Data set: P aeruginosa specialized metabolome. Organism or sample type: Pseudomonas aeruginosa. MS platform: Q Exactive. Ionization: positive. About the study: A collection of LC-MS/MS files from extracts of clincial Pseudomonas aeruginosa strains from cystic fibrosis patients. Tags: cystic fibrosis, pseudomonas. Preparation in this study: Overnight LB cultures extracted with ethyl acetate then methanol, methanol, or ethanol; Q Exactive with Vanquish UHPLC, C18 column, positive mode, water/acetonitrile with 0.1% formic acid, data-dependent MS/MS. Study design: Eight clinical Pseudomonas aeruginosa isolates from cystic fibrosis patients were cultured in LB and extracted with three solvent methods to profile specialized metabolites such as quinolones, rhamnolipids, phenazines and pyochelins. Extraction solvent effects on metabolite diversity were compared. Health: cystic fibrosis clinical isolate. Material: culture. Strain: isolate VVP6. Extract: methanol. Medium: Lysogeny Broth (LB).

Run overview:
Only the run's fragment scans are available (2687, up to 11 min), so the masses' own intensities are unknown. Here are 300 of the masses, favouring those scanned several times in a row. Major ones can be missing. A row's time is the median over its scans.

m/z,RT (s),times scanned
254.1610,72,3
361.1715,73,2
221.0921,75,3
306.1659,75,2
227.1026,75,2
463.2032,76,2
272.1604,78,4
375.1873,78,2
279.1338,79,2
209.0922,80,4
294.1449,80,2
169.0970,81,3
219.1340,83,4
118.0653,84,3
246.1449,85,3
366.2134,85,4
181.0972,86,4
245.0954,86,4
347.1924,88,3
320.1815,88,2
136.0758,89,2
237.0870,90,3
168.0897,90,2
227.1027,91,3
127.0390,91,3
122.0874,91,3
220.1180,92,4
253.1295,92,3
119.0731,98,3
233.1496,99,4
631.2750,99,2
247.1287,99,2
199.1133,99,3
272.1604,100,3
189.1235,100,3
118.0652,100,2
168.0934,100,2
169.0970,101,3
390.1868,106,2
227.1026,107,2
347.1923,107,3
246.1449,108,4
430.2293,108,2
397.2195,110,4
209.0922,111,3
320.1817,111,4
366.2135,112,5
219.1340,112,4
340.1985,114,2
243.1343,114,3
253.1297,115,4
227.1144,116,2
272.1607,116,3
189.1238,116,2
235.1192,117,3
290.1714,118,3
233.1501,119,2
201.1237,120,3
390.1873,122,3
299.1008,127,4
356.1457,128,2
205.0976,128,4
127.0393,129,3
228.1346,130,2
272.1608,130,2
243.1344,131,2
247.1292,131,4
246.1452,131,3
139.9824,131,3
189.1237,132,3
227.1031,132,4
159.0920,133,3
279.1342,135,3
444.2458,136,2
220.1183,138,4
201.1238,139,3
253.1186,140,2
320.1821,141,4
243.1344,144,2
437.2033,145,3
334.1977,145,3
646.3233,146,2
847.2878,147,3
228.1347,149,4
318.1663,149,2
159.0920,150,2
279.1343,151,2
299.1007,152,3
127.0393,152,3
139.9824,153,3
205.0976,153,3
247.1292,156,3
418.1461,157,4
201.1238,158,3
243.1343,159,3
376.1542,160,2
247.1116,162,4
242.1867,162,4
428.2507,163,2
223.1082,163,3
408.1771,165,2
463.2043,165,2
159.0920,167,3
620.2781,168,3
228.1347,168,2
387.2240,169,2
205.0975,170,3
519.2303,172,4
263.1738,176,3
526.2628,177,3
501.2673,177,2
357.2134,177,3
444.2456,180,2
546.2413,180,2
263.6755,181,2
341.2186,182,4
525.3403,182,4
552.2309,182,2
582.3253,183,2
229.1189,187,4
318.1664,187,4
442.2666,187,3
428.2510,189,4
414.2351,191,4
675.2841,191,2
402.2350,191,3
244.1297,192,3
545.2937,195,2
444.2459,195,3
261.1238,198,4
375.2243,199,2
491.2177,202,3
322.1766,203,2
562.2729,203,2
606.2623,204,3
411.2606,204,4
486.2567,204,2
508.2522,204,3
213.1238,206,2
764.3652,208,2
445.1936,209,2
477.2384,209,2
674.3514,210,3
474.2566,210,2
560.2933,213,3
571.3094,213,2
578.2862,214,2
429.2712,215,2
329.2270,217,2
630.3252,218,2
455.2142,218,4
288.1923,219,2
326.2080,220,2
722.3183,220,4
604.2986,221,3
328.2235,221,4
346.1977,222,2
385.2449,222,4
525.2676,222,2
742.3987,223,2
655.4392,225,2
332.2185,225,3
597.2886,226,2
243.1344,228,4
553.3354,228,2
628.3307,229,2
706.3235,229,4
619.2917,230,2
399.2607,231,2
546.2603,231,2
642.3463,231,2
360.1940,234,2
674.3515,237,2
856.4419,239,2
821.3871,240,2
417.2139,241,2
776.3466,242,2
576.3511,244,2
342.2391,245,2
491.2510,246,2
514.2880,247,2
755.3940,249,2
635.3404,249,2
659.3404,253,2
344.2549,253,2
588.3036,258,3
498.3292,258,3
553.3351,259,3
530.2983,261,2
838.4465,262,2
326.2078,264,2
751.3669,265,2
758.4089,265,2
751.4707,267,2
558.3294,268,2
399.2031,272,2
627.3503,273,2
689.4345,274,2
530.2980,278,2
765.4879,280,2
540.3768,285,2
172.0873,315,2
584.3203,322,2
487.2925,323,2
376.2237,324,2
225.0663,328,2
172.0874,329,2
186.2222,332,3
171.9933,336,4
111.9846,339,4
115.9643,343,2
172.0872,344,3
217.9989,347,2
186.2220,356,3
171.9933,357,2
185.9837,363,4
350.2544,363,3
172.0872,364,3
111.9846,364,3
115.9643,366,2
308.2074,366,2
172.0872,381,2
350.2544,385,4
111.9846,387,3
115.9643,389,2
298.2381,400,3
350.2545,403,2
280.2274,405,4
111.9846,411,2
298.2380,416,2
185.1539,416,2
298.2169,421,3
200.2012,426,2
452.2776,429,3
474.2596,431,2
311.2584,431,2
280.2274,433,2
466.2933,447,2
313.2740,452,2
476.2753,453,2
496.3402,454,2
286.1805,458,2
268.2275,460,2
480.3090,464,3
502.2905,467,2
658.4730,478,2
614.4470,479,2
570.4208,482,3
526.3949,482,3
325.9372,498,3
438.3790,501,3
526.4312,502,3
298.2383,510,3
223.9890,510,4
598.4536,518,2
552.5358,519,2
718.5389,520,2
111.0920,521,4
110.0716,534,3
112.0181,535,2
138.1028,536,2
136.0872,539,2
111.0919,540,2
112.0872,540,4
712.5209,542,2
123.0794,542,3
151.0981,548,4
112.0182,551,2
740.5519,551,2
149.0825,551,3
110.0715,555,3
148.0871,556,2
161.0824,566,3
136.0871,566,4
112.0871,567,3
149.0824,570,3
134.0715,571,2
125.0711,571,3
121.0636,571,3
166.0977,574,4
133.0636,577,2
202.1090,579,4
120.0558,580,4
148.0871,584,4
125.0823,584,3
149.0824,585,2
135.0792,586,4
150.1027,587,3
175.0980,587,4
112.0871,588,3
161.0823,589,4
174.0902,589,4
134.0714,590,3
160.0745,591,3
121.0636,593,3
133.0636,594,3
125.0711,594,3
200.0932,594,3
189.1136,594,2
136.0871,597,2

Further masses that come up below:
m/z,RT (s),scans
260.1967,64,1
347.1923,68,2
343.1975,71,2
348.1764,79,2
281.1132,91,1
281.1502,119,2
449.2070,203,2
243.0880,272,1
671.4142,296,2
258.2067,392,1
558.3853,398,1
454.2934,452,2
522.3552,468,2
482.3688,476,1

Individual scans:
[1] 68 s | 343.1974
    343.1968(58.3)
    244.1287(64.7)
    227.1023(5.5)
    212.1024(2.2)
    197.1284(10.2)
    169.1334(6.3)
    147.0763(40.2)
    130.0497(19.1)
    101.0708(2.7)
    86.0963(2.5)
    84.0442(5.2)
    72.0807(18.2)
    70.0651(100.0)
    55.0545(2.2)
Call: Likely Val-Pro-Gln, CC(C)C(N)C(=O)N1CCCC1C(=O)NC(CCC(N)=O)C(=O)O or a close isomer (C15H26N4O5, [M+H]+). Likely class: Carboxylic acids and derivatives.
Fragment ions:
m/z 343.1968 precursor
m/z 244.1287 C10H18N3O4+ loss of C5H9NO
m/z 227.1023 C10H15N2O4+
m/z 197.1284 C10H17N2O2+
m/z 169.1334 C9H17N2O+
m/z 147.0763 C5H11N2O3+
m/z 130.0497 C5H8NO3+
m/z 84.0442 C4H6NO+
m/z 72.0807 C4H10N+
m/z 70.0651 C4H8N+

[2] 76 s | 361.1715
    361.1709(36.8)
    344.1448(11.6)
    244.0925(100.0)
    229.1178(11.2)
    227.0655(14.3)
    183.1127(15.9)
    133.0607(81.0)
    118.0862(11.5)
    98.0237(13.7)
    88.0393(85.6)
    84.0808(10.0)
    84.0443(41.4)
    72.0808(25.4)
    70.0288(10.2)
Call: Likely Asp-Gln-Val, CC(C)C(NC(=O)C(CCC(N)=O)NC(=O)C(N)CC(=O)O)C(=O)O or a close isomer (C14H24N4O7, [M+H]+).
Fragment ions:
m/z 361.1709 precursor
m/z 344.1448 C14H22N3O7+ loss of NH3
m/z 244.0925 C9H14N3O5+
m/z 229.1178 C10H17N2O4+
m/z 227.0655 C9H11N2O5+
m/z 183.1127 C9H15N2O2+
m/z 133.0607 C4H9N2O3+
m/z 118.0862 C5H12NO2+
m/z 98.0237 C4H4NO2+
m/z 88.0393 C3H6NO2+
m/z 84.0808 C5H10N+
m/z 84.0443 C4H6NO+
m/z 72.0808 C4H10N+
m/z 70.0288 C3H4NO+

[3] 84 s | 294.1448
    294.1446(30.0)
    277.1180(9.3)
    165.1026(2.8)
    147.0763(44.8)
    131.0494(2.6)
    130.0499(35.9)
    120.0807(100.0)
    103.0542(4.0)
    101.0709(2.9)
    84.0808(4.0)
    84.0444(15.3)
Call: Tentative: Phe-Gln (C14H19N3O4, [M+H]+), NC(=O)CCC(NC(=O)C(N)Cc1ccccc1)C(=O)O, or a close isomer.
Fragment ions:
m/z 294.1446 precursor
m/z 277.1180 C14H17N2O4+ loss of NH3
m/z 165.1026 C9H13N2O+
m/z 147.0763 C5H11N2O3+
m/z 131.0494 C9H7O+
m/z 130.0499 C5H8NO3+
m/z 120.0807 C8H10N+
m/z 101.0709 C4H9N2O+
m/z 84.0808 C5H10N+
m/z 84.0444 C4H6NO+

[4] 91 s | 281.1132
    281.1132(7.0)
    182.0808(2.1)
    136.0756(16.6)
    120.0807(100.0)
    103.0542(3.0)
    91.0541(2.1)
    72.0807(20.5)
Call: Likely H-phe-asp-oh, NC(Cc1ccccc1)C(=O)NC(CC(=O)O)C(=O)O or a close isomer (C13H16N2O5, [M+H]+).
Fragment ions:
m/z 281.1132 precursor
m/z 136.0756 C8H10NO+
m/z 120.0807 C8H10N+
m/z 72.0807 C4H10N+

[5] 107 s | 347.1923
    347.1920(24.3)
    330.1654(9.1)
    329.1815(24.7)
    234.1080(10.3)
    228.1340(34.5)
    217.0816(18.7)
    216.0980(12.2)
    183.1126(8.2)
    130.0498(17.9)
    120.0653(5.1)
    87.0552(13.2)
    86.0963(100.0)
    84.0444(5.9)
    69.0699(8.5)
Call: [M+H]+ of C14H26N4O6; a weak lead is Ile-Asn-Thr, CCC(C)C(N)C(=O)NC(CC(N)=O)C(=O)NC(C(=O)O)C(C)O or something close to it.
Fragment ions:
m/z 347.1920 precursor
m/z 330.1654 C14H24N3O6+ loss of NH3
m/z 329.1815 C14H25N4O5+ loss of H2O
m/z 234.1080 C8H16N3O5+
m/z 228.1340 C10H18N3O3+
m/z 217.0816 C8H13N2O5+
m/z 216.0980 C8H14N3O4+
m/z 183.1126 C9H15N2O2+
m/z 130.0498 C5H8NO3+
m/z 120.0653 C4H10NO3+
m/z 87.0552 C3H7N2O+
m/z 86.0963 C5H12N+
m/z 84.0444 C4H6NO+
m/z 69.0699 C5H9+
Structure candidates for C14H26N4O6 [M+H]+, most likely first:
0.42 Ile-Asn-Thr, CCC(C)C(N)C(=O)NC(CC(N)=O)C(=O)NC(C(=O)O)C(C)O
0.07 Leu-Asn-Thr, CC(C)CC(N)C(=O)NC(CC(N)=O)C(=O)NC(C(=O)O)C(C)O
0.51 something else

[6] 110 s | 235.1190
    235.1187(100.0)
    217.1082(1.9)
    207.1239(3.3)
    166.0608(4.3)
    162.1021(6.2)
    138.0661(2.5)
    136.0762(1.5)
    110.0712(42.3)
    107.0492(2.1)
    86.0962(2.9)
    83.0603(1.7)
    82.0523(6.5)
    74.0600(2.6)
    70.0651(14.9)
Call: [M+H]+, C11H14N4O2, O=C1NC(Cc2cnc[nH]2)C(=O)N2CCCC12, Cyclo(his-pro) [level 2].
Fragment ions:
m/z 235.1187 precursor
m/z 217.1082 C11H13N4O+ loss of H2O
m/z 207.1239 C10H15N4O+ loss of CO
m/z 166.0608 C7H8N3O2+ loss of C4H7N
m/z 162.1021 C9H12N3+ loss of C2H3NO2
m/z 138.0661 C6H8N3O+ loss of C5H7NO
m/z 110.0712 C5H8N3+
m/z 83.0603 C4H7N2+
m/z 70.0651 C4H8N+

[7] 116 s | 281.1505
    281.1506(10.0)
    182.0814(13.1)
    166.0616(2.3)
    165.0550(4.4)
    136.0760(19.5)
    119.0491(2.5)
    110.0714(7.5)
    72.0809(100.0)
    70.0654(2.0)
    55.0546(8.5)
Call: Level 2: Val-Tyr | C14H20N2O4 | [M+H]+ | CC(C)C(N)C(=O)NC(Cc1ccc(O)cc1)C(=O)O.
Fragment ions:
m/z 281.1506 precursor
m/z 182.0814 C9H12NO3+ (*NC(Cc1ccc(O)cc1)C(=O)O)
m/z 165.0550 C9H9O3+ (*C(Cc1ccc(O)cc1)C(=O)O)
m/z 136.0760 C8H10NO+ tyrosine immonium
m/z 119.0491 C8H7O+
m/z 72.0809 C4H10N+ valine immonium
m/z 55.0546 C4H7+

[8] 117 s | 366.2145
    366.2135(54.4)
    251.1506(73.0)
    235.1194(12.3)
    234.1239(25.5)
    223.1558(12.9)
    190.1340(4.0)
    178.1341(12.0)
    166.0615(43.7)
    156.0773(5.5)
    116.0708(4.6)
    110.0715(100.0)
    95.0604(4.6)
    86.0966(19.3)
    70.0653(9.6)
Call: [M+H]+ of C17H27N5O4; a weak lead is CC(C)CC(N)C(=O)NC(Cc1cnc[nH]1)C(=O)N1CCCC1C(=O)O or something close to it.
Fragment ions:
m/z 366.2135 precursor
m/z 251.1506 C12H19N4O2+
m/z 235.1194 C11H15N4O2+
m/z 234.1239 C12H16N3O2+
m/z 223.1558 C11H19N4O+
m/z 190.1340 C11H16N3+
m/z 178.1341 C10H16N3+
m/z 166.0615 C7H8N3O2+
m/z 156.0773 C6H10N3O2+
m/z 116.0708 C5H10NO2+
m/z 110.0715 C5H8N3+
m/z 95.0604 C5H7N2+
m/z 86.0966 C5H12N+
m/z 70.0653 C4H8N+
Structure candidates for C17H27N5O4 [M+H]+, most likely first:
0.39 CC(C)CC(N)C(=O)NC(Cc1cnc[nH]1)C(=O)N1CCCC1C(=O)O
0.17 CCC(C)C(N)C(=O)NC(Cc1cnc[nH]1)C(=O)N1CCCC1C(=O)O
0.44 something else

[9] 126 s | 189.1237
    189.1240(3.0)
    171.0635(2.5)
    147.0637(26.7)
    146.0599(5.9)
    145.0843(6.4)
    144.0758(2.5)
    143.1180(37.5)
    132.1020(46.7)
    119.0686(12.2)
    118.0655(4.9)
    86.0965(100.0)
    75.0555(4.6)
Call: [M+H]+ of C8H16N2O3; a weak lead is Gly-Ile, CCC(C)C(NC(=O)CN)C(=O)O or something close to it.
Fragment ions:
m/z 189.1240 precursor
m/z 143.1180 C7H15N2O+ loss of CH2O2
m/z 132.1020 C6H14NO2+ loss of C2H3NO
m/z 118.0655 C8H8N+
m/z 86.0965 C5H12N+
m/z 75.0555 C2H7N2O+

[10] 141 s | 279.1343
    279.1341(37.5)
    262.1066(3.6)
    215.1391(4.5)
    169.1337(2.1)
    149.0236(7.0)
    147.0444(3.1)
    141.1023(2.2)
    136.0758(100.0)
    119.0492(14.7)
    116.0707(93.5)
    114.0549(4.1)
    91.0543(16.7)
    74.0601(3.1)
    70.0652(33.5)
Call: Putatively tyrosyl-proline (C14H18N2O4, [M+H]+): NC(Cc1ccc(O)cc1)C(=O)N1CCCC1C(=O)O.
Fragment ions:
m/z 279.1341 precursor
m/z 262.1066 C14H16NO4+ loss of NH3
m/z 147.0444 C9H7O2+
m/z 136.0758 C8H10NO+ tyrosine immonium
m/z 119.0492 C8H7O+
m/z 116.0707 C5H10NO2+ (*N1CCCC1C(=O)O)
m/z 114.0549 C5H8NO2+ (*N1CCCC1C(=O)O)
m/z 91.0543 C7H7+ benzyl/tropylium
m/z 70.0652 C4H8N+ pyrrolinium (proline/pyrrolidine immonium)

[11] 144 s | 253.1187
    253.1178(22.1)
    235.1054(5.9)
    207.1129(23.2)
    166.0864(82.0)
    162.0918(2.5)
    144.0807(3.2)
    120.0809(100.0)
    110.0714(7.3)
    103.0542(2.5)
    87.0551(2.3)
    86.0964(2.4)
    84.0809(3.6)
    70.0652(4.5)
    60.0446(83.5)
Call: Neutral formula C12H16N2O4 ([M+H]+); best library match Ser-phe, SMILES NC(CO)C(=O)NC(Cc1ccccc1)C(=O)O.
Fragment ions:
m/z 253.1178 precursor
m/z 207.1129 C11H15N2O2+ loss of CH2O2
m/z 166.0864 C9H12NO2+ (*NC(Cc1ccccc1)C(=O)O)
m/z 162.0918 C10H12NO+ loss of C2H5NO3
m/z 144.0807 C10H10N+
m/z 120.0809 C8H10N+ phenylalanine immonium
m/z 87.0551 C3H7N2O+
m/z 86.0964 C5H12N+
m/z 84.0809 C5H10N+
m/z 70.0652 C4H8N+
m/z 60.0446 C2H6NO+

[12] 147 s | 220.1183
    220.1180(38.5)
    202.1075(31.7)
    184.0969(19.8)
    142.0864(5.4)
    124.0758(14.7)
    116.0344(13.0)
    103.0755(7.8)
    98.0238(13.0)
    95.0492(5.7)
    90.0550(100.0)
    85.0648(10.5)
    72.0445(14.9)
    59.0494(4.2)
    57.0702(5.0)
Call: [M+H]+, C9H17NO5, CC(C)(CO)C(O)C(=O)NCCC(=O)O, pantothenic acid [level 2].
Fragment ions:
m/z 220.1180 precursor
m/z 202.1075 C9H16NO4+ loss of H2O
m/z 184.0969 C9H14NO3+ loss of 2 H2O
m/z 142.0864 C7H12NO2+ loss of C2H6O3
m/z 124.0758 C7H10NO+
m/z 116.0344 C4H6NO3+ (*C(=O)NCCC(=O)O)
m/z 103.0755 C5H11O2+ (*C(O)C(C)(C)CO)
m/z 98.0238 C4H4NO2+
m/z 95.0492 C6H7O+
m/z 90.0550 C3H8NO2+
m/z 85.0648 C5H9O+
m/z 72.0445 C3H6NO+
m/z 59.0494 C3H7O+
m/z 57.0702 C4H9+

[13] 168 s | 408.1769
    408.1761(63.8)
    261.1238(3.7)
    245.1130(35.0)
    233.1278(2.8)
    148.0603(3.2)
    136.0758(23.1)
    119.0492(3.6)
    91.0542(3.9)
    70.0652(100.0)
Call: Likely Tyr-Pro-Glu, NC(Cc1ccc(O)cc1)C(=O)N1CCCC1C(=O)NC(CCC(=O)O)C(=O)O or a close isomer (C19H25N3O7, [M+H]+). Likely class: Polypeptides.
Fragment ions:
m/z 408.1761 precursor
m/z 245.1130 C10H17N2O5+
m/z 136.0758 C8H10NO+
m/z 70.0652 C4H8N+

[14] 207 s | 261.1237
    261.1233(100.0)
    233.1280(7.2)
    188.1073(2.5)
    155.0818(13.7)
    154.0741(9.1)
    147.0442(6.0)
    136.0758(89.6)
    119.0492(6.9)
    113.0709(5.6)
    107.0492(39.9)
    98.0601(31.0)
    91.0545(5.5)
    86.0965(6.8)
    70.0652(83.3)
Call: Level 2: cyclo(tyrosyl-prolyl) | C14H16N2O3 | [M+H]+ | O=C1C(Cc2ccc(O)cc2)N=C(O)C2CCCN12.
Fragment ions:
m/z 261.1233 precursor
m/z 233.1280 C13H17N2O2+ loss of CO
m/z 188.1073 C12H14NO+ loss of C2H3NO2
m/z 155.0818 C7H11N2O2+ (*C1N=C(O)C2CCCN2C1=O)
m/z 154.0741 C7H10N2O2+•
m/z 147.0442 C9H7O2+
m/z 136.0758 C8H10NO+ tyrosine immonium
m/z 119.0492 C8H7O+
m/z 113.0709 C5H9N2O+
m/z 107.0492 C7H7O+ hydroxybenzyl
m/z 98.0601 C5H8NO+
m/z 70.0652 C4H8N+ pyrrolinium (proline/pyrrolidine immonium)

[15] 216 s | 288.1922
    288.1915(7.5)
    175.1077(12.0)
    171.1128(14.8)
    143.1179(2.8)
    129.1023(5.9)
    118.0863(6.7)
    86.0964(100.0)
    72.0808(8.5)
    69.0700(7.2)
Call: [M+H]+ of C13H25N3O4; a weak lead is Ile-Gly-Val, CCC(C)C(N)C(=O)NCC(=O)NC(C(=O)O)C(C)C or something close to it. Likely class: Polypeptides.
Fragment ions:
m/z 288.1915 precursor
m/z 175.1077 C7H15N2O3+
m/z 171.1128 C8H15N2O2+
m/z 129.1023 C6H13N2O+
m/z 118.0863 C5H12NO2+
m/z 86.0964 C5H12N+
m/z 72.0808 C4H10N+
m/z 69.0700 C5H9+

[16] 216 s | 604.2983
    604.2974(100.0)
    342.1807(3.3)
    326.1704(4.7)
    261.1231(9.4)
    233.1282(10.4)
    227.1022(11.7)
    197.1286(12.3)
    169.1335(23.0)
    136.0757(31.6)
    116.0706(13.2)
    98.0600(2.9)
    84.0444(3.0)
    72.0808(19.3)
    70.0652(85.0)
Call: Likely beta-casochemotide-1, CC(C)C(NC(=O)C1CCCN1C(=O)C(N)Cc1ccc(O)cc1)C(=O)NC(CCC(=O)O)C(=O)N1CCCC1C(=O)O or a close isomer (C29H41N5O9, [M+H]+).
Fragment ions:
m/z 604.2974 precursor
m/z 326.1704 C15H24N3O5+
m/z 261.1231 C14H17N2O3+
m/z 233.1282 C13H17N2O2+
m/z 227.1022 C10H15N2O4+
m/z 197.1286 C10H17N2O2+
m/z 169.1335 C9H17N2O+
m/z 136.0757 C8H10NO+
m/z 116.0706 C5H10NO2+
m/z 72.0808 C4H10N+
m/z 70.0652 C4H8N+

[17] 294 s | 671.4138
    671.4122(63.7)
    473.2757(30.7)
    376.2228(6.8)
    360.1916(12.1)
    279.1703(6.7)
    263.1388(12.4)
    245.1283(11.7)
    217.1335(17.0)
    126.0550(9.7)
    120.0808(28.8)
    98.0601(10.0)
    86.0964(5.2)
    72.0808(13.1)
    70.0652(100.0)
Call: [M+H]+ of C35H54N6O7; a weak lead is CC(C)CC(NC(=O)C(Cc1ccccc1)NC(=O)C1CCCN1C(=O)C1CCCN1C(=O)C(NC(=O)C(N)C(C)C)C(C)C)C(=O)O or something close to it.
Fragment ions:
m/z 671.4122 precursor
m/z 473.2757 C25H37N4O5+
m/z 376.2228 C20H30N3O4+
m/z 360.1916 C19H26N3O4+
m/z 279.1703 C15H23N2O3+
m/z 263.1388 C14H19N2O3+
m/z 245.1283 C14H17N2O2+
m/z 217.1335 C13H17N2O+
m/z 126.0550 C6H8NO2+
m/z 120.0808 C8H10N+
m/z 98.0601 C5H8NO+
m/z 86.0964 C5H12N+
m/z 72.0808 C4H10N+
m/z 70.0652 C4H8N+

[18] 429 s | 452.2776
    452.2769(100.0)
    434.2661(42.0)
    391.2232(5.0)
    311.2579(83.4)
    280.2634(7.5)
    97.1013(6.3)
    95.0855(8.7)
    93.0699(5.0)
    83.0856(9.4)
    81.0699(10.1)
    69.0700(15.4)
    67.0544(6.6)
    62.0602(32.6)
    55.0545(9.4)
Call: LPE 16:1, C21H42NO7P, [M+H]+; lysophosphatidylethanolamine by its class-specific fragments.
Fragment ions:
m/z 452.2769 precursor
m/z 434.2661 C21H41NO6P+ loss of H2O
m/z 391.2232 C19H36O6P+ loss of C2H7NO
m/z 311.2579 C19H35O3+
m/z 280.2634 C18H34NO+
m/z 97.1013 C7H13+
m/z 95.0855 C7H11+
m/z 93.0699 C7H9+
m/z 83.0856 C6H11+
m/z 81.0699 C6H9+
m/z 69.0700 C5H9+
m/z 67.0544 C5H7+
m/z 62.0602 C2H8NO+
m/z 55.0545 C4H7+

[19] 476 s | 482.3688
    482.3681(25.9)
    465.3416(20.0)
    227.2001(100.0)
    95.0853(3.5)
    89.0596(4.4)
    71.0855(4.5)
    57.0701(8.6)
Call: [M+NH4]+ of C24H48O8; a weak lead is CCCCCCCCCCCC(=O)OCCOCCOCCOCCOCCOCCO or something close to it.
Fragment ions:
m/z 482.3681 precursor
m/z 465.3416 C24H49O8+ loss of NH3
m/z 227.2001 C14H27O2+
m/z 89.0596 C4H9O2+
m/z 71.0855 C5H11+
m/z 57.0701 C4H9+

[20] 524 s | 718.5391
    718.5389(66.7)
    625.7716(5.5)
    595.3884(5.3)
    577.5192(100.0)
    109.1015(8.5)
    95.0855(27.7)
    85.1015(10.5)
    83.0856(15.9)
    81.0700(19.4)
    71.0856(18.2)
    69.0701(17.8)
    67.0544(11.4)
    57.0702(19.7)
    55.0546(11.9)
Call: [M+H]+ of PE 34:1, C39H76NO8P (rule-based lipid annotation).
Fragment ions:
m/z 718.5389 precursor
m/z 577.5192 C37H69O4+
m/z 109.1015 C8H13+
m/z 95.0855 C7H11+
m/z 85.1015 C6H13+
m/z 83.0856 C6H11+
m/z 81.0700 C6H9+
m/z 71.0856 C5H11+
m/z 69.0701 C5H9+
m/z 67.0544 C5H7+
m/z 57.0702 C4H9+
m/z 55.0546 C4H7+

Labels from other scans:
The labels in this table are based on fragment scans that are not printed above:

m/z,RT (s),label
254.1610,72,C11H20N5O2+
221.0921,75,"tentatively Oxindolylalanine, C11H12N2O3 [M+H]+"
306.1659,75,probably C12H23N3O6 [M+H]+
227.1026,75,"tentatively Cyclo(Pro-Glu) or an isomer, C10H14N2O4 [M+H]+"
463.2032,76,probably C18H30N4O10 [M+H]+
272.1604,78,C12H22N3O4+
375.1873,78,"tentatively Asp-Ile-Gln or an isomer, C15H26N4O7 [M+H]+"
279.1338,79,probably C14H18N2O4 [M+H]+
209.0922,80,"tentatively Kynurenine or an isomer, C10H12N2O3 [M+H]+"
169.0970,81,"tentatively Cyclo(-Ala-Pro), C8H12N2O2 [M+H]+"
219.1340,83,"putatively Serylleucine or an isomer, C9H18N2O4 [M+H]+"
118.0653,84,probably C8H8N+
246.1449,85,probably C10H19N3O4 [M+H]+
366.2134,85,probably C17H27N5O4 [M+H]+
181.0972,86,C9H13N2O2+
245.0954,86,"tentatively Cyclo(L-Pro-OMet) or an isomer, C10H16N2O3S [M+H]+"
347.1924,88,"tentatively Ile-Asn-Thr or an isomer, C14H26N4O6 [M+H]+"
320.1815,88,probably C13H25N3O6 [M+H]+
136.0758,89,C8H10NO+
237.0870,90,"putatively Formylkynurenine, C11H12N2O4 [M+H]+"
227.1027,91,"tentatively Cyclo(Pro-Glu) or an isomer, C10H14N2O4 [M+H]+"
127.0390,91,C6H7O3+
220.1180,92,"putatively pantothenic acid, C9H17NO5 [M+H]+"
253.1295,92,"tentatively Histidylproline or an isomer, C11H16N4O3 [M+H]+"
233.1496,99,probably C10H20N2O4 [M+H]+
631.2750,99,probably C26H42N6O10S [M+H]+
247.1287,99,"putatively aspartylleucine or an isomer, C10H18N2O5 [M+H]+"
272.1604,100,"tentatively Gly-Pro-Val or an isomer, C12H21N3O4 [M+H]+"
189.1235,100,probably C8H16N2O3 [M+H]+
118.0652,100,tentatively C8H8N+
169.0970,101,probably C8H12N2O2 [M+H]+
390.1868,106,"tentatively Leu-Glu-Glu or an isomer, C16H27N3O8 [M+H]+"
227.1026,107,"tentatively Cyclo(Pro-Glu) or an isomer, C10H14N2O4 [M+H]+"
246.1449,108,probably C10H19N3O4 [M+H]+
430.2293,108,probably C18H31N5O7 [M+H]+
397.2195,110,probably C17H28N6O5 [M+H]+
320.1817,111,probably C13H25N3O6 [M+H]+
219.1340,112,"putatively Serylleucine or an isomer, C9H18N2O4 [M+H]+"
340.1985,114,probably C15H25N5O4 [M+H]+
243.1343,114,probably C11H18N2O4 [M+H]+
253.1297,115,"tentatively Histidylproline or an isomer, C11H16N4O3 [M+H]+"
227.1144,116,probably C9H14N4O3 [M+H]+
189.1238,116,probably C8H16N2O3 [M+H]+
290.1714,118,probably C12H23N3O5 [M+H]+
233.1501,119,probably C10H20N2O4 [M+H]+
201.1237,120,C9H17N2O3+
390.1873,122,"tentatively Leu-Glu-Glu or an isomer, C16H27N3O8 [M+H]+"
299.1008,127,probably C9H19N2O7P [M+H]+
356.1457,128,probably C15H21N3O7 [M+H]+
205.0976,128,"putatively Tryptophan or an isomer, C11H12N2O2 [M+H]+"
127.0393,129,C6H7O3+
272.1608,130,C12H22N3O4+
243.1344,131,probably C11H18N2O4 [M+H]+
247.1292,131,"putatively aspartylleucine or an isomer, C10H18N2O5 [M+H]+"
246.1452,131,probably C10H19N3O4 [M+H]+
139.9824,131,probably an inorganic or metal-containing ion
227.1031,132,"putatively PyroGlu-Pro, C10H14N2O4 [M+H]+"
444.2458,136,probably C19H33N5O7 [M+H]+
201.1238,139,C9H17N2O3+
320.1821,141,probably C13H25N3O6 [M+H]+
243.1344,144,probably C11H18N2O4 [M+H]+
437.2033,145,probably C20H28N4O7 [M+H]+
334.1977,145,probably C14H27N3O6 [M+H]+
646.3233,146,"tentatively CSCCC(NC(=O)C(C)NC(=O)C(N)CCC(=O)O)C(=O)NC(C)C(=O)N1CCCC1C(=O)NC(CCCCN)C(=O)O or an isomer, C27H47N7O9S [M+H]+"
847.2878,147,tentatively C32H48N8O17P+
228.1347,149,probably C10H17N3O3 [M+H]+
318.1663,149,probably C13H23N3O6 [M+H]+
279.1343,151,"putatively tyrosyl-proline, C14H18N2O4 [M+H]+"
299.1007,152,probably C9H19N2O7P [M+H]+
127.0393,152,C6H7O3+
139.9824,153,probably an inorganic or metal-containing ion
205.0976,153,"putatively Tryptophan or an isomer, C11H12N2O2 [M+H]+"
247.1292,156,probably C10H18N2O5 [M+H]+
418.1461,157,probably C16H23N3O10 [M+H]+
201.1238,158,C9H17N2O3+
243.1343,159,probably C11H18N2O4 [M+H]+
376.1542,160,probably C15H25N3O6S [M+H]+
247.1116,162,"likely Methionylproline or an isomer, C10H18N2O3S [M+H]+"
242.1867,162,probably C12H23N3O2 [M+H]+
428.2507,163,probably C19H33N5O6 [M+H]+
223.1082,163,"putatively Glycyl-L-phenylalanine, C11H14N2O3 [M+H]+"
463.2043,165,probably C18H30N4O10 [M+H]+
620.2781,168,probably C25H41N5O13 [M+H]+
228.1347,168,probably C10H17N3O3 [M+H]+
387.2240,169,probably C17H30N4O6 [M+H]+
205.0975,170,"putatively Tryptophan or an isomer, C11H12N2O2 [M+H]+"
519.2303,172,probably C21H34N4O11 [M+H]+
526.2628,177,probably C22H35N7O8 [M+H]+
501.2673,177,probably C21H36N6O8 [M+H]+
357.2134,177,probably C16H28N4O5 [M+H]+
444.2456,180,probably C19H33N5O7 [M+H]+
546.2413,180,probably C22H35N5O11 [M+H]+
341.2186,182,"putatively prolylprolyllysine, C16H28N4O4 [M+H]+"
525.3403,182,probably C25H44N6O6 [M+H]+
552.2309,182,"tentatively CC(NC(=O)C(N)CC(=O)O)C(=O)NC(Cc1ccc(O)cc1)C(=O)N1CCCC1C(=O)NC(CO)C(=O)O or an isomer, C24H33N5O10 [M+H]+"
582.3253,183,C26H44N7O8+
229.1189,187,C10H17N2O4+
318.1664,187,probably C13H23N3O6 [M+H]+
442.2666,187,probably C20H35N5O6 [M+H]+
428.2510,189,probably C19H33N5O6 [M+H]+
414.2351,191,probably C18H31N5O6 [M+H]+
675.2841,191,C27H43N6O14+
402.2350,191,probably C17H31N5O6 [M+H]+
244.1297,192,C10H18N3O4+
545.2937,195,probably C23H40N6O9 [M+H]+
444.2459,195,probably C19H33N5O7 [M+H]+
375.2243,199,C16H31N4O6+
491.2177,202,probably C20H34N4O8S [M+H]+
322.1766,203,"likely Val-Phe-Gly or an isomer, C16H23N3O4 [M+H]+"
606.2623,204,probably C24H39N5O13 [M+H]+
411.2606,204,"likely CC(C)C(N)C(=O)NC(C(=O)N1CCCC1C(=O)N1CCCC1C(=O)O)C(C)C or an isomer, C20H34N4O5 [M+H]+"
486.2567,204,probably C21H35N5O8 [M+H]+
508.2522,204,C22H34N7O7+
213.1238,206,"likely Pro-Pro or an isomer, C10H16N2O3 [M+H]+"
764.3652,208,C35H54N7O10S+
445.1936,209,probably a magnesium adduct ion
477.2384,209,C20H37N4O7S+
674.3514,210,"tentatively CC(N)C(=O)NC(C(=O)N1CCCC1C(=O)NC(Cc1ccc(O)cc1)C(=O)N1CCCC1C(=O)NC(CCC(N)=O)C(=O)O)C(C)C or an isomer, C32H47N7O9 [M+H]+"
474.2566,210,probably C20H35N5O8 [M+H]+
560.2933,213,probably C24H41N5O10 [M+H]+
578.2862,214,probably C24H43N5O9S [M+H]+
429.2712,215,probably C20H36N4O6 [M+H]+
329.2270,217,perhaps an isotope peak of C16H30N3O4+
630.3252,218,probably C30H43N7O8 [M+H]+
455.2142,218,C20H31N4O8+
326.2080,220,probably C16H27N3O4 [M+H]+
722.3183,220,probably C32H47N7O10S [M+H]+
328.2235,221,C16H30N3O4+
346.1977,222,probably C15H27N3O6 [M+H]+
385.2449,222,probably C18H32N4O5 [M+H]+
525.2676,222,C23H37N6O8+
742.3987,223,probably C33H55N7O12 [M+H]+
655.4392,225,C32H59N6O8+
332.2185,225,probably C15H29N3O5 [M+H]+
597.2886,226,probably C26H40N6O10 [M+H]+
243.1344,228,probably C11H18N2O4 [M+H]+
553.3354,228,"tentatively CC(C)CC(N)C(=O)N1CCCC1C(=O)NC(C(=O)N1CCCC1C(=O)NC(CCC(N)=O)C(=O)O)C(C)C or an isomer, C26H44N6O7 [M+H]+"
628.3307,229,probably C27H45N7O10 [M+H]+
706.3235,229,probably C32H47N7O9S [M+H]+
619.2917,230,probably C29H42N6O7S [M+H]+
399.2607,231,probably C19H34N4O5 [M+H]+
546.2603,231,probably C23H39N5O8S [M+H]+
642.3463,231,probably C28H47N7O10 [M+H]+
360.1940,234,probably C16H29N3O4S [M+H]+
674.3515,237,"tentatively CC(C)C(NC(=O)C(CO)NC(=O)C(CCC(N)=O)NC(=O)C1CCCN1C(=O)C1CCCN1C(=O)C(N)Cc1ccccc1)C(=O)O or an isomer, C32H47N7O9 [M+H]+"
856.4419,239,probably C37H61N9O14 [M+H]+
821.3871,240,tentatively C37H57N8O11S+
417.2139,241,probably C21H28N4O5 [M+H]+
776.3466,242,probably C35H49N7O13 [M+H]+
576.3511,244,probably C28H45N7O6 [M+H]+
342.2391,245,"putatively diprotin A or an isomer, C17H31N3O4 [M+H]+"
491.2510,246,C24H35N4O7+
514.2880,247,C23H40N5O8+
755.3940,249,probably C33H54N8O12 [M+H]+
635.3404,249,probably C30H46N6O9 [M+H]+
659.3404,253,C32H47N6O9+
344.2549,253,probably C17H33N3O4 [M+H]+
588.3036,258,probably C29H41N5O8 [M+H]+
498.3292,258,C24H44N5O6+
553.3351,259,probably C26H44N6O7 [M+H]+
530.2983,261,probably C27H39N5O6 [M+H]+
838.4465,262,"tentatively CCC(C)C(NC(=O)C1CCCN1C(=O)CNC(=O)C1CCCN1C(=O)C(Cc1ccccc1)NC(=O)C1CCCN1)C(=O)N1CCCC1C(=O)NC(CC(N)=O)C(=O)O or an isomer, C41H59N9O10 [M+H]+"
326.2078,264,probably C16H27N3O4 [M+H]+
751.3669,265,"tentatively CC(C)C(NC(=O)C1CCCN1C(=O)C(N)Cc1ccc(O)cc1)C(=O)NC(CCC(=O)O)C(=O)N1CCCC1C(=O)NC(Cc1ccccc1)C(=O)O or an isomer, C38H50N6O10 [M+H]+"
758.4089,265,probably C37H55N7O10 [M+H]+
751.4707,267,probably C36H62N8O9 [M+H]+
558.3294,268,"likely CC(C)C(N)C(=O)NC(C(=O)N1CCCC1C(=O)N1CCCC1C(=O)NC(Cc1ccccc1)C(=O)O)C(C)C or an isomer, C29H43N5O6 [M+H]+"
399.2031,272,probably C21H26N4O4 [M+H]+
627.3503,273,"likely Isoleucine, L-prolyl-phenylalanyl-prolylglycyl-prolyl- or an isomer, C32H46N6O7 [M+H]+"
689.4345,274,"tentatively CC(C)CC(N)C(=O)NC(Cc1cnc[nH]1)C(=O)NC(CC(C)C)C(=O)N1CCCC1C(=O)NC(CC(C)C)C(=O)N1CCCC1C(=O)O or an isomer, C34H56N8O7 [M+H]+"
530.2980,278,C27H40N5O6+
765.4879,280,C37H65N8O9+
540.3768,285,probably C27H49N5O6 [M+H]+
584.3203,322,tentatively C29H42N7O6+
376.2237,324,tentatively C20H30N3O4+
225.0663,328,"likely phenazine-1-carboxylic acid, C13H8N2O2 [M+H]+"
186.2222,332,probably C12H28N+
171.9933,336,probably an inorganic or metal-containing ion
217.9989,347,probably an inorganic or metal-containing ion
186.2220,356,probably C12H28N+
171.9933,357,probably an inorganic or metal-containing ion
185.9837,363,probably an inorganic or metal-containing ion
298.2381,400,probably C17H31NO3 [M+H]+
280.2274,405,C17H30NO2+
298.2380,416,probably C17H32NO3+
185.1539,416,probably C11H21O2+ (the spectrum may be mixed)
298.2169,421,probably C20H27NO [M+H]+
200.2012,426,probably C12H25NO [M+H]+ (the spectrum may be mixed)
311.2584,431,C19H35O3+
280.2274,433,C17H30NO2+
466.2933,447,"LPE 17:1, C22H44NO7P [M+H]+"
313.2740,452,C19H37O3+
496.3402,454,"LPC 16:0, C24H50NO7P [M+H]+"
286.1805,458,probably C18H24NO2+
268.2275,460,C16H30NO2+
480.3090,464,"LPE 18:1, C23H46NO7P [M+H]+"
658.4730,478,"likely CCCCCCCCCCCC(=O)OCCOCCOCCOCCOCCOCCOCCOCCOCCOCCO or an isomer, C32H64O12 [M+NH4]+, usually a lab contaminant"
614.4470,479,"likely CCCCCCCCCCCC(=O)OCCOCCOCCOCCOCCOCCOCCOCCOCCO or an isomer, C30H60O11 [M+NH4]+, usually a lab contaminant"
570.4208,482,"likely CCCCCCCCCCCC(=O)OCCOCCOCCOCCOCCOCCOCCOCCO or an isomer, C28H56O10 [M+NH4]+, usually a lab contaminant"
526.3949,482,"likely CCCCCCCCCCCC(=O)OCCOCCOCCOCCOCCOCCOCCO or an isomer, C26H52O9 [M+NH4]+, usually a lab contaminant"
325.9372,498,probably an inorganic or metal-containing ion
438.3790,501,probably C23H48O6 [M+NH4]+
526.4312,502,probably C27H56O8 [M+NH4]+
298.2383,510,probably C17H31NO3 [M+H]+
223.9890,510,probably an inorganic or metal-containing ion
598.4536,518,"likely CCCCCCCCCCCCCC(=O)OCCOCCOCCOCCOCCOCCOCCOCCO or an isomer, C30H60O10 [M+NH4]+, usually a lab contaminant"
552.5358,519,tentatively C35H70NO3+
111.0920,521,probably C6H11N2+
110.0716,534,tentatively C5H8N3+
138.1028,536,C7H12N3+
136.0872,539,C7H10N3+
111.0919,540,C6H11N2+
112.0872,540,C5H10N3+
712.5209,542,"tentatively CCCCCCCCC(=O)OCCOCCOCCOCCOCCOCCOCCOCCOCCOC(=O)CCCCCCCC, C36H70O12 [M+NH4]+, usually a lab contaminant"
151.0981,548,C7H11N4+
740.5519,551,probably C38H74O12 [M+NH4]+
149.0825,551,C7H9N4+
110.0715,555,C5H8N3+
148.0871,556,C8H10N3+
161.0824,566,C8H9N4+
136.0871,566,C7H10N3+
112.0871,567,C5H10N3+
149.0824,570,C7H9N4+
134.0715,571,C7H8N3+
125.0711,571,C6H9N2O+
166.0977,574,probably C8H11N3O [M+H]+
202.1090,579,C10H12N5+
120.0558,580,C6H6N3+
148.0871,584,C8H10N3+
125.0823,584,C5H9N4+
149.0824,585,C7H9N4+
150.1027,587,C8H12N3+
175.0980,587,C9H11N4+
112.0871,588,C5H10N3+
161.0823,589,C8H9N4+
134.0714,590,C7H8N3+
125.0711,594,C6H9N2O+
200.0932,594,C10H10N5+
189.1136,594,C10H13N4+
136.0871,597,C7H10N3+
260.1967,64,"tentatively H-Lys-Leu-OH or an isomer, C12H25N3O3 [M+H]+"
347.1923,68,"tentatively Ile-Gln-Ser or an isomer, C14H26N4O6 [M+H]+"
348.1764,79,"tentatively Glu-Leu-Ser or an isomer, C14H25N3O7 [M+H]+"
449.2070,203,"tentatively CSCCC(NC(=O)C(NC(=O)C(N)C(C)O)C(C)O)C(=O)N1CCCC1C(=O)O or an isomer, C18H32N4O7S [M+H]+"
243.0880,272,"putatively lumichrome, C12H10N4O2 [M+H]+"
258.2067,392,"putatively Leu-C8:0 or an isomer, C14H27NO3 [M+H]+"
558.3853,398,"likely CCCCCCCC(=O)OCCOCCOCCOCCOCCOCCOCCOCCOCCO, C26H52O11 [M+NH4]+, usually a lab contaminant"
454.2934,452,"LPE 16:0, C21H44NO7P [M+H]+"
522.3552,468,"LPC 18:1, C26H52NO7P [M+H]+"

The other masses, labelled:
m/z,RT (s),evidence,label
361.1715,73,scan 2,"likely Asp-Gln-Val or an isomer, C14H24N4O7 [M+H]+"
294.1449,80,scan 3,"tentatively Phe-Gln or an isomer, C14H19N3O4 [M+H]+"
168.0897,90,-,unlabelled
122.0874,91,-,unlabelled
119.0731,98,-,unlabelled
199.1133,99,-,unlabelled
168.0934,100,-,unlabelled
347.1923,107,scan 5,"tentatively Ile-Asn-Thr or an isomer, C14H26N4O6 [M+H]+"
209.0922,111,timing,probably [M+H-H2O]+ of the molecule that gives 227.1026 (tentatively Cyclo(Pro-Glu) or an isomer)
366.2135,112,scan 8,"tentatively CC(C)CC(N)C(=O)NC(Cc1cnc[nH]1)C(=O)N1CCCC1C(=O)O or an isomer, C17H27N5O4 [M+H]+"
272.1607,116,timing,probably [M+H-H2O]+ of the molecule that gives 290.1714 (C12H23N3O5)
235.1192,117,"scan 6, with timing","putatively Cyclo(his-pro), C11H14N4O2 [M+H]+, though it may just be [M+H-H2O]+ of the molecule that gives 253.1297 (tentatively Histidylproline or an isomer)"
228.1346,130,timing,probably [M+H-H2O]+ of the molecule that gives 246.1452 (C10H19N3O4)
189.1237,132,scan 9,"tentatively Gly-Ile or an isomer, C8H16N2O3 [M+H]+"
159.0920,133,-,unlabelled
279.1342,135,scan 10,"putatively tyrosyl-proline, C14H18N2O4 [M+H]+"
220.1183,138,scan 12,"putatively pantothenic acid, C9H17NO5 [M+H]+"
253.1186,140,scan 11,"putatively Ser-phe, C12H16N2O4 [M+H]+"
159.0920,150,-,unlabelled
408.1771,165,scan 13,"likely Tyr-Pro-Glu or an isomer, C19H25N3O7 [M+H]+"
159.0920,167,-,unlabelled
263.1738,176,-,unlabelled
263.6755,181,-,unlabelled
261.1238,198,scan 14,"putatively cyclo(tyrosyl-prolyl), C14H16N2O3 [M+H]+"
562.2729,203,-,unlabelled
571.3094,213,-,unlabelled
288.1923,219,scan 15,"tentatively Ile-Gly-Val or an isomer, C13H25N3O4 [M+H]+"
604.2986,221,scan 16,"likely beta-casochemotide-1 or an isomer, C29H41N5O9 [M+H]+"
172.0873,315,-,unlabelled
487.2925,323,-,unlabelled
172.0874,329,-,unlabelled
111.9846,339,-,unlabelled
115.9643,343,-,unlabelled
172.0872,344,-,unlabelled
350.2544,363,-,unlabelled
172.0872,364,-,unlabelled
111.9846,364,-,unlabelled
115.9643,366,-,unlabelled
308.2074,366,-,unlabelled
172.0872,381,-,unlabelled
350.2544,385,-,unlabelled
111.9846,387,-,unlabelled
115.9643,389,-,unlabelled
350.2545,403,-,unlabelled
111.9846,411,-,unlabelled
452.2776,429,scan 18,"LPE 16:1, C21H42NO7P [M+H]+"
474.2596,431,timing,probably [M+Na]+ of the molecule that gives 452.2776 (LPE 16:1)
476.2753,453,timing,probably [M+Na]+ of the molecule that gives 454.2934 (LPE 16:0)
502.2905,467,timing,probably [M+Na]+ of the molecule that gives 480.3090 (LPE 18:1)
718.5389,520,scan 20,"PE 34:1, C39H76NO8P [M+H]+"
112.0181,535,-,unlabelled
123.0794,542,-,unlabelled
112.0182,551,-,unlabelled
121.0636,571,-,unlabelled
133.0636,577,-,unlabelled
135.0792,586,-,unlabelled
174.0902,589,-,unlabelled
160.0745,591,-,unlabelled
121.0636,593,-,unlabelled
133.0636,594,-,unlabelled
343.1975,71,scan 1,"likely Val-Pro-Gln or an isomer, C15H26N4O5 [M+H]+"
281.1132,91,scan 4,"likely H-phe-asp-oh or an isomer, C13H16N2O5 [M+H]+"
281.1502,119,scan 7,"putatively Val-Tyr, C14H20N2O4 [M+H]+"
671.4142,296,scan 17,"tentatively CC(C)CC(NC(=O)C(Cc1ccccc1)NC(=O)C1CCCN1C(=O)C1CCCN1C(=O)C(NC(=O)C(N)C(C)C)C(C)C)C(=O)O or an isomer, C35H54N6O7 [M+H]+"
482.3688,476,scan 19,"tentatively CCCCCCCCCCCC(=O)OCCOCCOCCOCCOCCOCCO or an isomer, C24H48O8 [M+NH4]+, usually a lab contaminant"

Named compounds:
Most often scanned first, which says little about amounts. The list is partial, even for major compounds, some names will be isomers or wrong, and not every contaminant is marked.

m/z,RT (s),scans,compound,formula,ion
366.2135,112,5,tentatively CC(C)CC(N)C(=O)NC(Cc1cnc[nH]1)C(=O)N1CCCC1C(=O)O or an isomer,C17H27N5O4,[M+H]+
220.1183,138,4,putatively pantothenic acid,C9H17NO5,[M+H]+
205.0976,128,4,putatively Tryptophan or an isomer,C11H12N2O2,[M+H]+
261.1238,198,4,putatively cyclo(tyrosyl-prolyl),C14H16N2O3,[M+H]+
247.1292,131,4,putatively aspartylleucine or an isomer,C10H18N2O5,[M+H]+
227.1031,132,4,putatively PyroGlu-Pro,C10H14N2O4,[M+H]+
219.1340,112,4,putatively Serylleucine or an isomer,C9H18N2O4,[M+H]+
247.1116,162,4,likely Methionylproline or an isomer,C10H18N2O3S,[M+H]+
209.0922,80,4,tentatively Kynurenine or an isomer,C10H12N2O3,[M+H]+
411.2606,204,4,likely CC(C)C(N)C(=O)NC(C(=O)N1CCCC1C(=O)N1CCCC1C(=O)O)C(C)C or an isomer,C20H34N4O5,[M+H]+
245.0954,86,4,tentatively Cyclo(L-Pro-OMet) or an isomer,C10H16N2O3S,[M+H]+
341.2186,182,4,putatively prolylprolyllysine,C16H28N4O4,[M+H]+
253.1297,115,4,tentatively Histidylproline or an isomer,C11H16N4O3,[M+H]+
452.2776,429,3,LPE 16:1,C21H42NO7P,[M+H]+
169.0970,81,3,tentatively Cyclo(-Ala-Pro),C8H12N2O2,[M+H]+
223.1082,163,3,putatively Glycyl-L-phenylalanine,C11H14N2O3,[M+H]+
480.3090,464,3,LPE 18:1,C23H46NO7P,[M+H]+
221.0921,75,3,tentatively Oxindolylalanine,C11H12N2O3,[M+H]+
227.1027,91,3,tentatively Cyclo(Pro-Glu) or an isomer,C10H14N2O4,[M+H]+
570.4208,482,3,"likely CCCCCCCCCCCC(=O)OCCOCCOCCOCCOCCOCCOCCOCCO or an isomer, usually a lab contaminant",C28H56O10,[M+NH4]+
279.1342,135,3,putatively tyrosyl-proline,C14H18N2O4,[M+H]+
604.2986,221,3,likely beta-casochemotide-1 or an isomer,C29H41N5O9,[M+H]+
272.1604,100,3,tentatively Gly-Pro-Val or an isomer,C12H21N3O4,[M+H]+
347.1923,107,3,tentatively Ile-Asn-Thr or an isomer,C14H26N4O6,[M+H]+
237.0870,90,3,putatively Formylkynurenine,C11H12N2O4,[M+H]+
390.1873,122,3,tentatively Leu-Glu-Glu or an isomer,C16H27N3O8,[M+H]+
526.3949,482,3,"likely CCCCCCCCCCCC(=O)OCCOCCOCCOCCOCCOCCOCCO or an isomer, usually a lab contaminant",C26H52O9,[M+NH4]+
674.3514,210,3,tentatively CC(N)C(=O)NC(C(=O)N1CCCC1C(=O)NC(Cc1ccc(O)cc1)C(=O)N1CCCC1C(=O)NC(CCC(N)=O)C(=O)O)C(C)C or an isomer,C32H47N7O9,[M+H]+
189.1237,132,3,tentatively Gly-Ile or an isomer,C8H16N2O3,[M+H]+
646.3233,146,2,tentatively CSCCC(NC(=O)C(C)NC(=O)C(N)CCC(=O)O)C(=O)NC(C)C(=O)N1CCCC1C(=O)NC(CCCCN)C(=O)O or an isomer,C27H47N7O9S,[M+H]+
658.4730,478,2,"likely CCCCCCCCCCCC(=O)OCCOCCOCCOCCOCCOCCOCCOCCOCCOCCO or an isomer, usually a lab contaminant",C32H64O12,[M+NH4]+
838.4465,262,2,tentatively CCC(C)C(NC(=O)C1CCCN1C(=O)CNC(=O)C1CCCN1C(=O)C(Cc1ccccc1)NC(=O)C1CCCN1)C(=O)N1CCCC1C(=O)NC(CC(N)=O)C(=O)O or an isomer,C41H59N9O10,[M+H]+
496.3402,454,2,LPC 16:0,C24H50NO7P,[M+H]+
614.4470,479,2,"likely CCCCCCCCCCCC(=O)OCCOCCOCCOCCOCCOCCOCCOCCOCCO or an isomer, usually a lab contaminant",C30H60O11,[M+NH4]+
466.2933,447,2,LPE 17:1,C22H44NO7P,[M+H]+
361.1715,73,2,likely Asp-Gln-Val or an isomer,C14H24N4O7,[M+H]+
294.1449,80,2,tentatively Phe-Gln or an isomer,C14H19N3O4,[M+H]+
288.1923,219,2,tentatively Ile-Gly-Val or an isomer,C13H25N3O4,[M+H]+
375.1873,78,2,tentatively Asp-Ile-Gln or an isomer,C15H26N4O7,[M+H]+
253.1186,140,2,putatively Ser-phe,C12H16N2O4,[M+H]+
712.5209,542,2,"tentatively CCCCCCCCC(=O)OCCOCCOCCOCCOCCOCCOCCOCCOCCOC(=O)CCCCCCCC, usually a lab contaminant",C36H70O12,[M+NH4]+
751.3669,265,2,tentatively CC(C)C(NC(=O)C1CCCN1C(=O)C(N)Cc1ccc(O)cc1)C(=O)NC(CCC(=O)O)C(=O)N1CCCC1C(=O)NC(Cc1ccccc1)C(=O)O or an isomer,C38H50N6O10,[M+H]+
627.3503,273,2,"likely Isoleucine, L-prolyl-phenylalanyl-prolylglycyl-prolyl- or an isomer",C32H46N6O7,[M+H]+
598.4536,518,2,"likely CCCCCCCCCCCCCC(=O)OCCOCCOCCOCCOCCOCCOCCOCCO or an isomer, usually a lab contaminant",C30H60O10,[M+NH4]+
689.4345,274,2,tentatively CC(C)CC(N)C(=O)NC(Cc1cnc[nH]1)C(=O)NC(CC(C)C)C(=O)N1CCCC1C(=O)NC(CC(C)C)C(=O)N1CCCC1C(=O)O or an isomer,C34H56N8O7,[M+H]+
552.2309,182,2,tentatively CC(NC(=O)C(N)CC(=O)O)C(=O)NC(Cc1ccc(O)cc1)C(=O)N1CCCC1C(=O)NC(CO)C(=O)O or an isomer,C24H33N5O10,[M+H]+
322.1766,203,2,likely Val-Phe-Gly or an isomer,C16H23N3O4,[M+H]+
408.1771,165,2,likely Tyr-Pro-Glu or an isomer,C19H25N3O7,[M+H]+
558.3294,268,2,likely CC(C)C(N)C(=O)NC(C(=O)N1CCCC1C(=O)N1CCCC1C(=O)NC(Cc1ccccc1)C(=O)O)C(C)C or an isomer,C29H43N5O6,[M+H]+
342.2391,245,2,putatively diprotin A or an isomer,C17H31N3O4,[M+H]+
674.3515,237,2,tentatively CC(C)C(NC(=O)C(CO)NC(=O)C(CCC(N)=O)NC(=O)C1CCCN1C(=O)C1CCCN1C(=O)C(N)Cc1ccccc1)C(=O)O or an isomer,C32H47N7O9,[M+H]+
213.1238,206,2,likely Pro-Pro or an isomer,C10H16N2O3,[M+H]+
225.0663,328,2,likely phenazine-1-carboxylic acid,C13H8N2O2,[M+H]+
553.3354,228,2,tentatively CC(C)CC(N)C(=O)N1CCCC1C(=O)NC(C(=O)N1CCCC1C(=O)NC(CCC(N)=O)C(=O)O)C(C)C or an isomer,C26H44N6O7,[M+H]+
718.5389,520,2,PE 34:1,C39H76NO8P,[M+H]+
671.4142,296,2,tentatively CC(C)CC(NC(=O)C(Cc1ccccc1)NC(=O)C1CCCN1C(=O)C1CCCN1C(=O)C(NC(=O)C(N)C(C)C)C(C)C)C(=O)O or an isomer,C35H54N6O7,[M+H]+
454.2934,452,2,LPE 16:0,C21H44NO7P,[M+H]+
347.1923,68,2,tentatively Ile-Gln-Ser or an isomer,C14H26N4O6,[M+H]+
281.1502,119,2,putatively Val-Tyr,C14H20N2O4,[M+H]+
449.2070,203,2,tentatively CSCCC(NC(=O)C(NC(=O)C(N)C(C)O)C(C)O)C(=O)N1CCCC1C(=O)O or an isomer,C18H32N4O7S,[M+H]+
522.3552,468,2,LPC 18:1,C26H52NO7P,[M+H]+
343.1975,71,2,likely Val-Pro-Gln or an isomer,C15H26N4O5,[M+H]+
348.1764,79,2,tentatively Glu-Leu-Ser or an isomer,C14H25N3O7,[M+H]+
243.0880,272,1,putatively lumichrome,C12H10N4O2,[M+H]+
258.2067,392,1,putatively Leu-C8:0 or an isomer,C14H27NO3,[M+H]+
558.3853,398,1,"likely CCCCCCCC(=O)OCCOCCOCCOCCOCCOCCOCCOCCOCCO, usually a lab contaminant",C26H52O11,[M+NH4]+
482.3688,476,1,"tentatively CCCCCCCCCCCC(=O)OCCOCCOCCOCCOCCOCCO or an isomer, usually a lab contaminant",C24H48O8,[M+NH4]+
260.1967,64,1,tentatively H-Lys-Leu-OH or an isomer,C12H25N3O3,[M+H]+
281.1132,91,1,likely H-phe-asp-oh or an isomer,C13H16N2O5,[M+H]+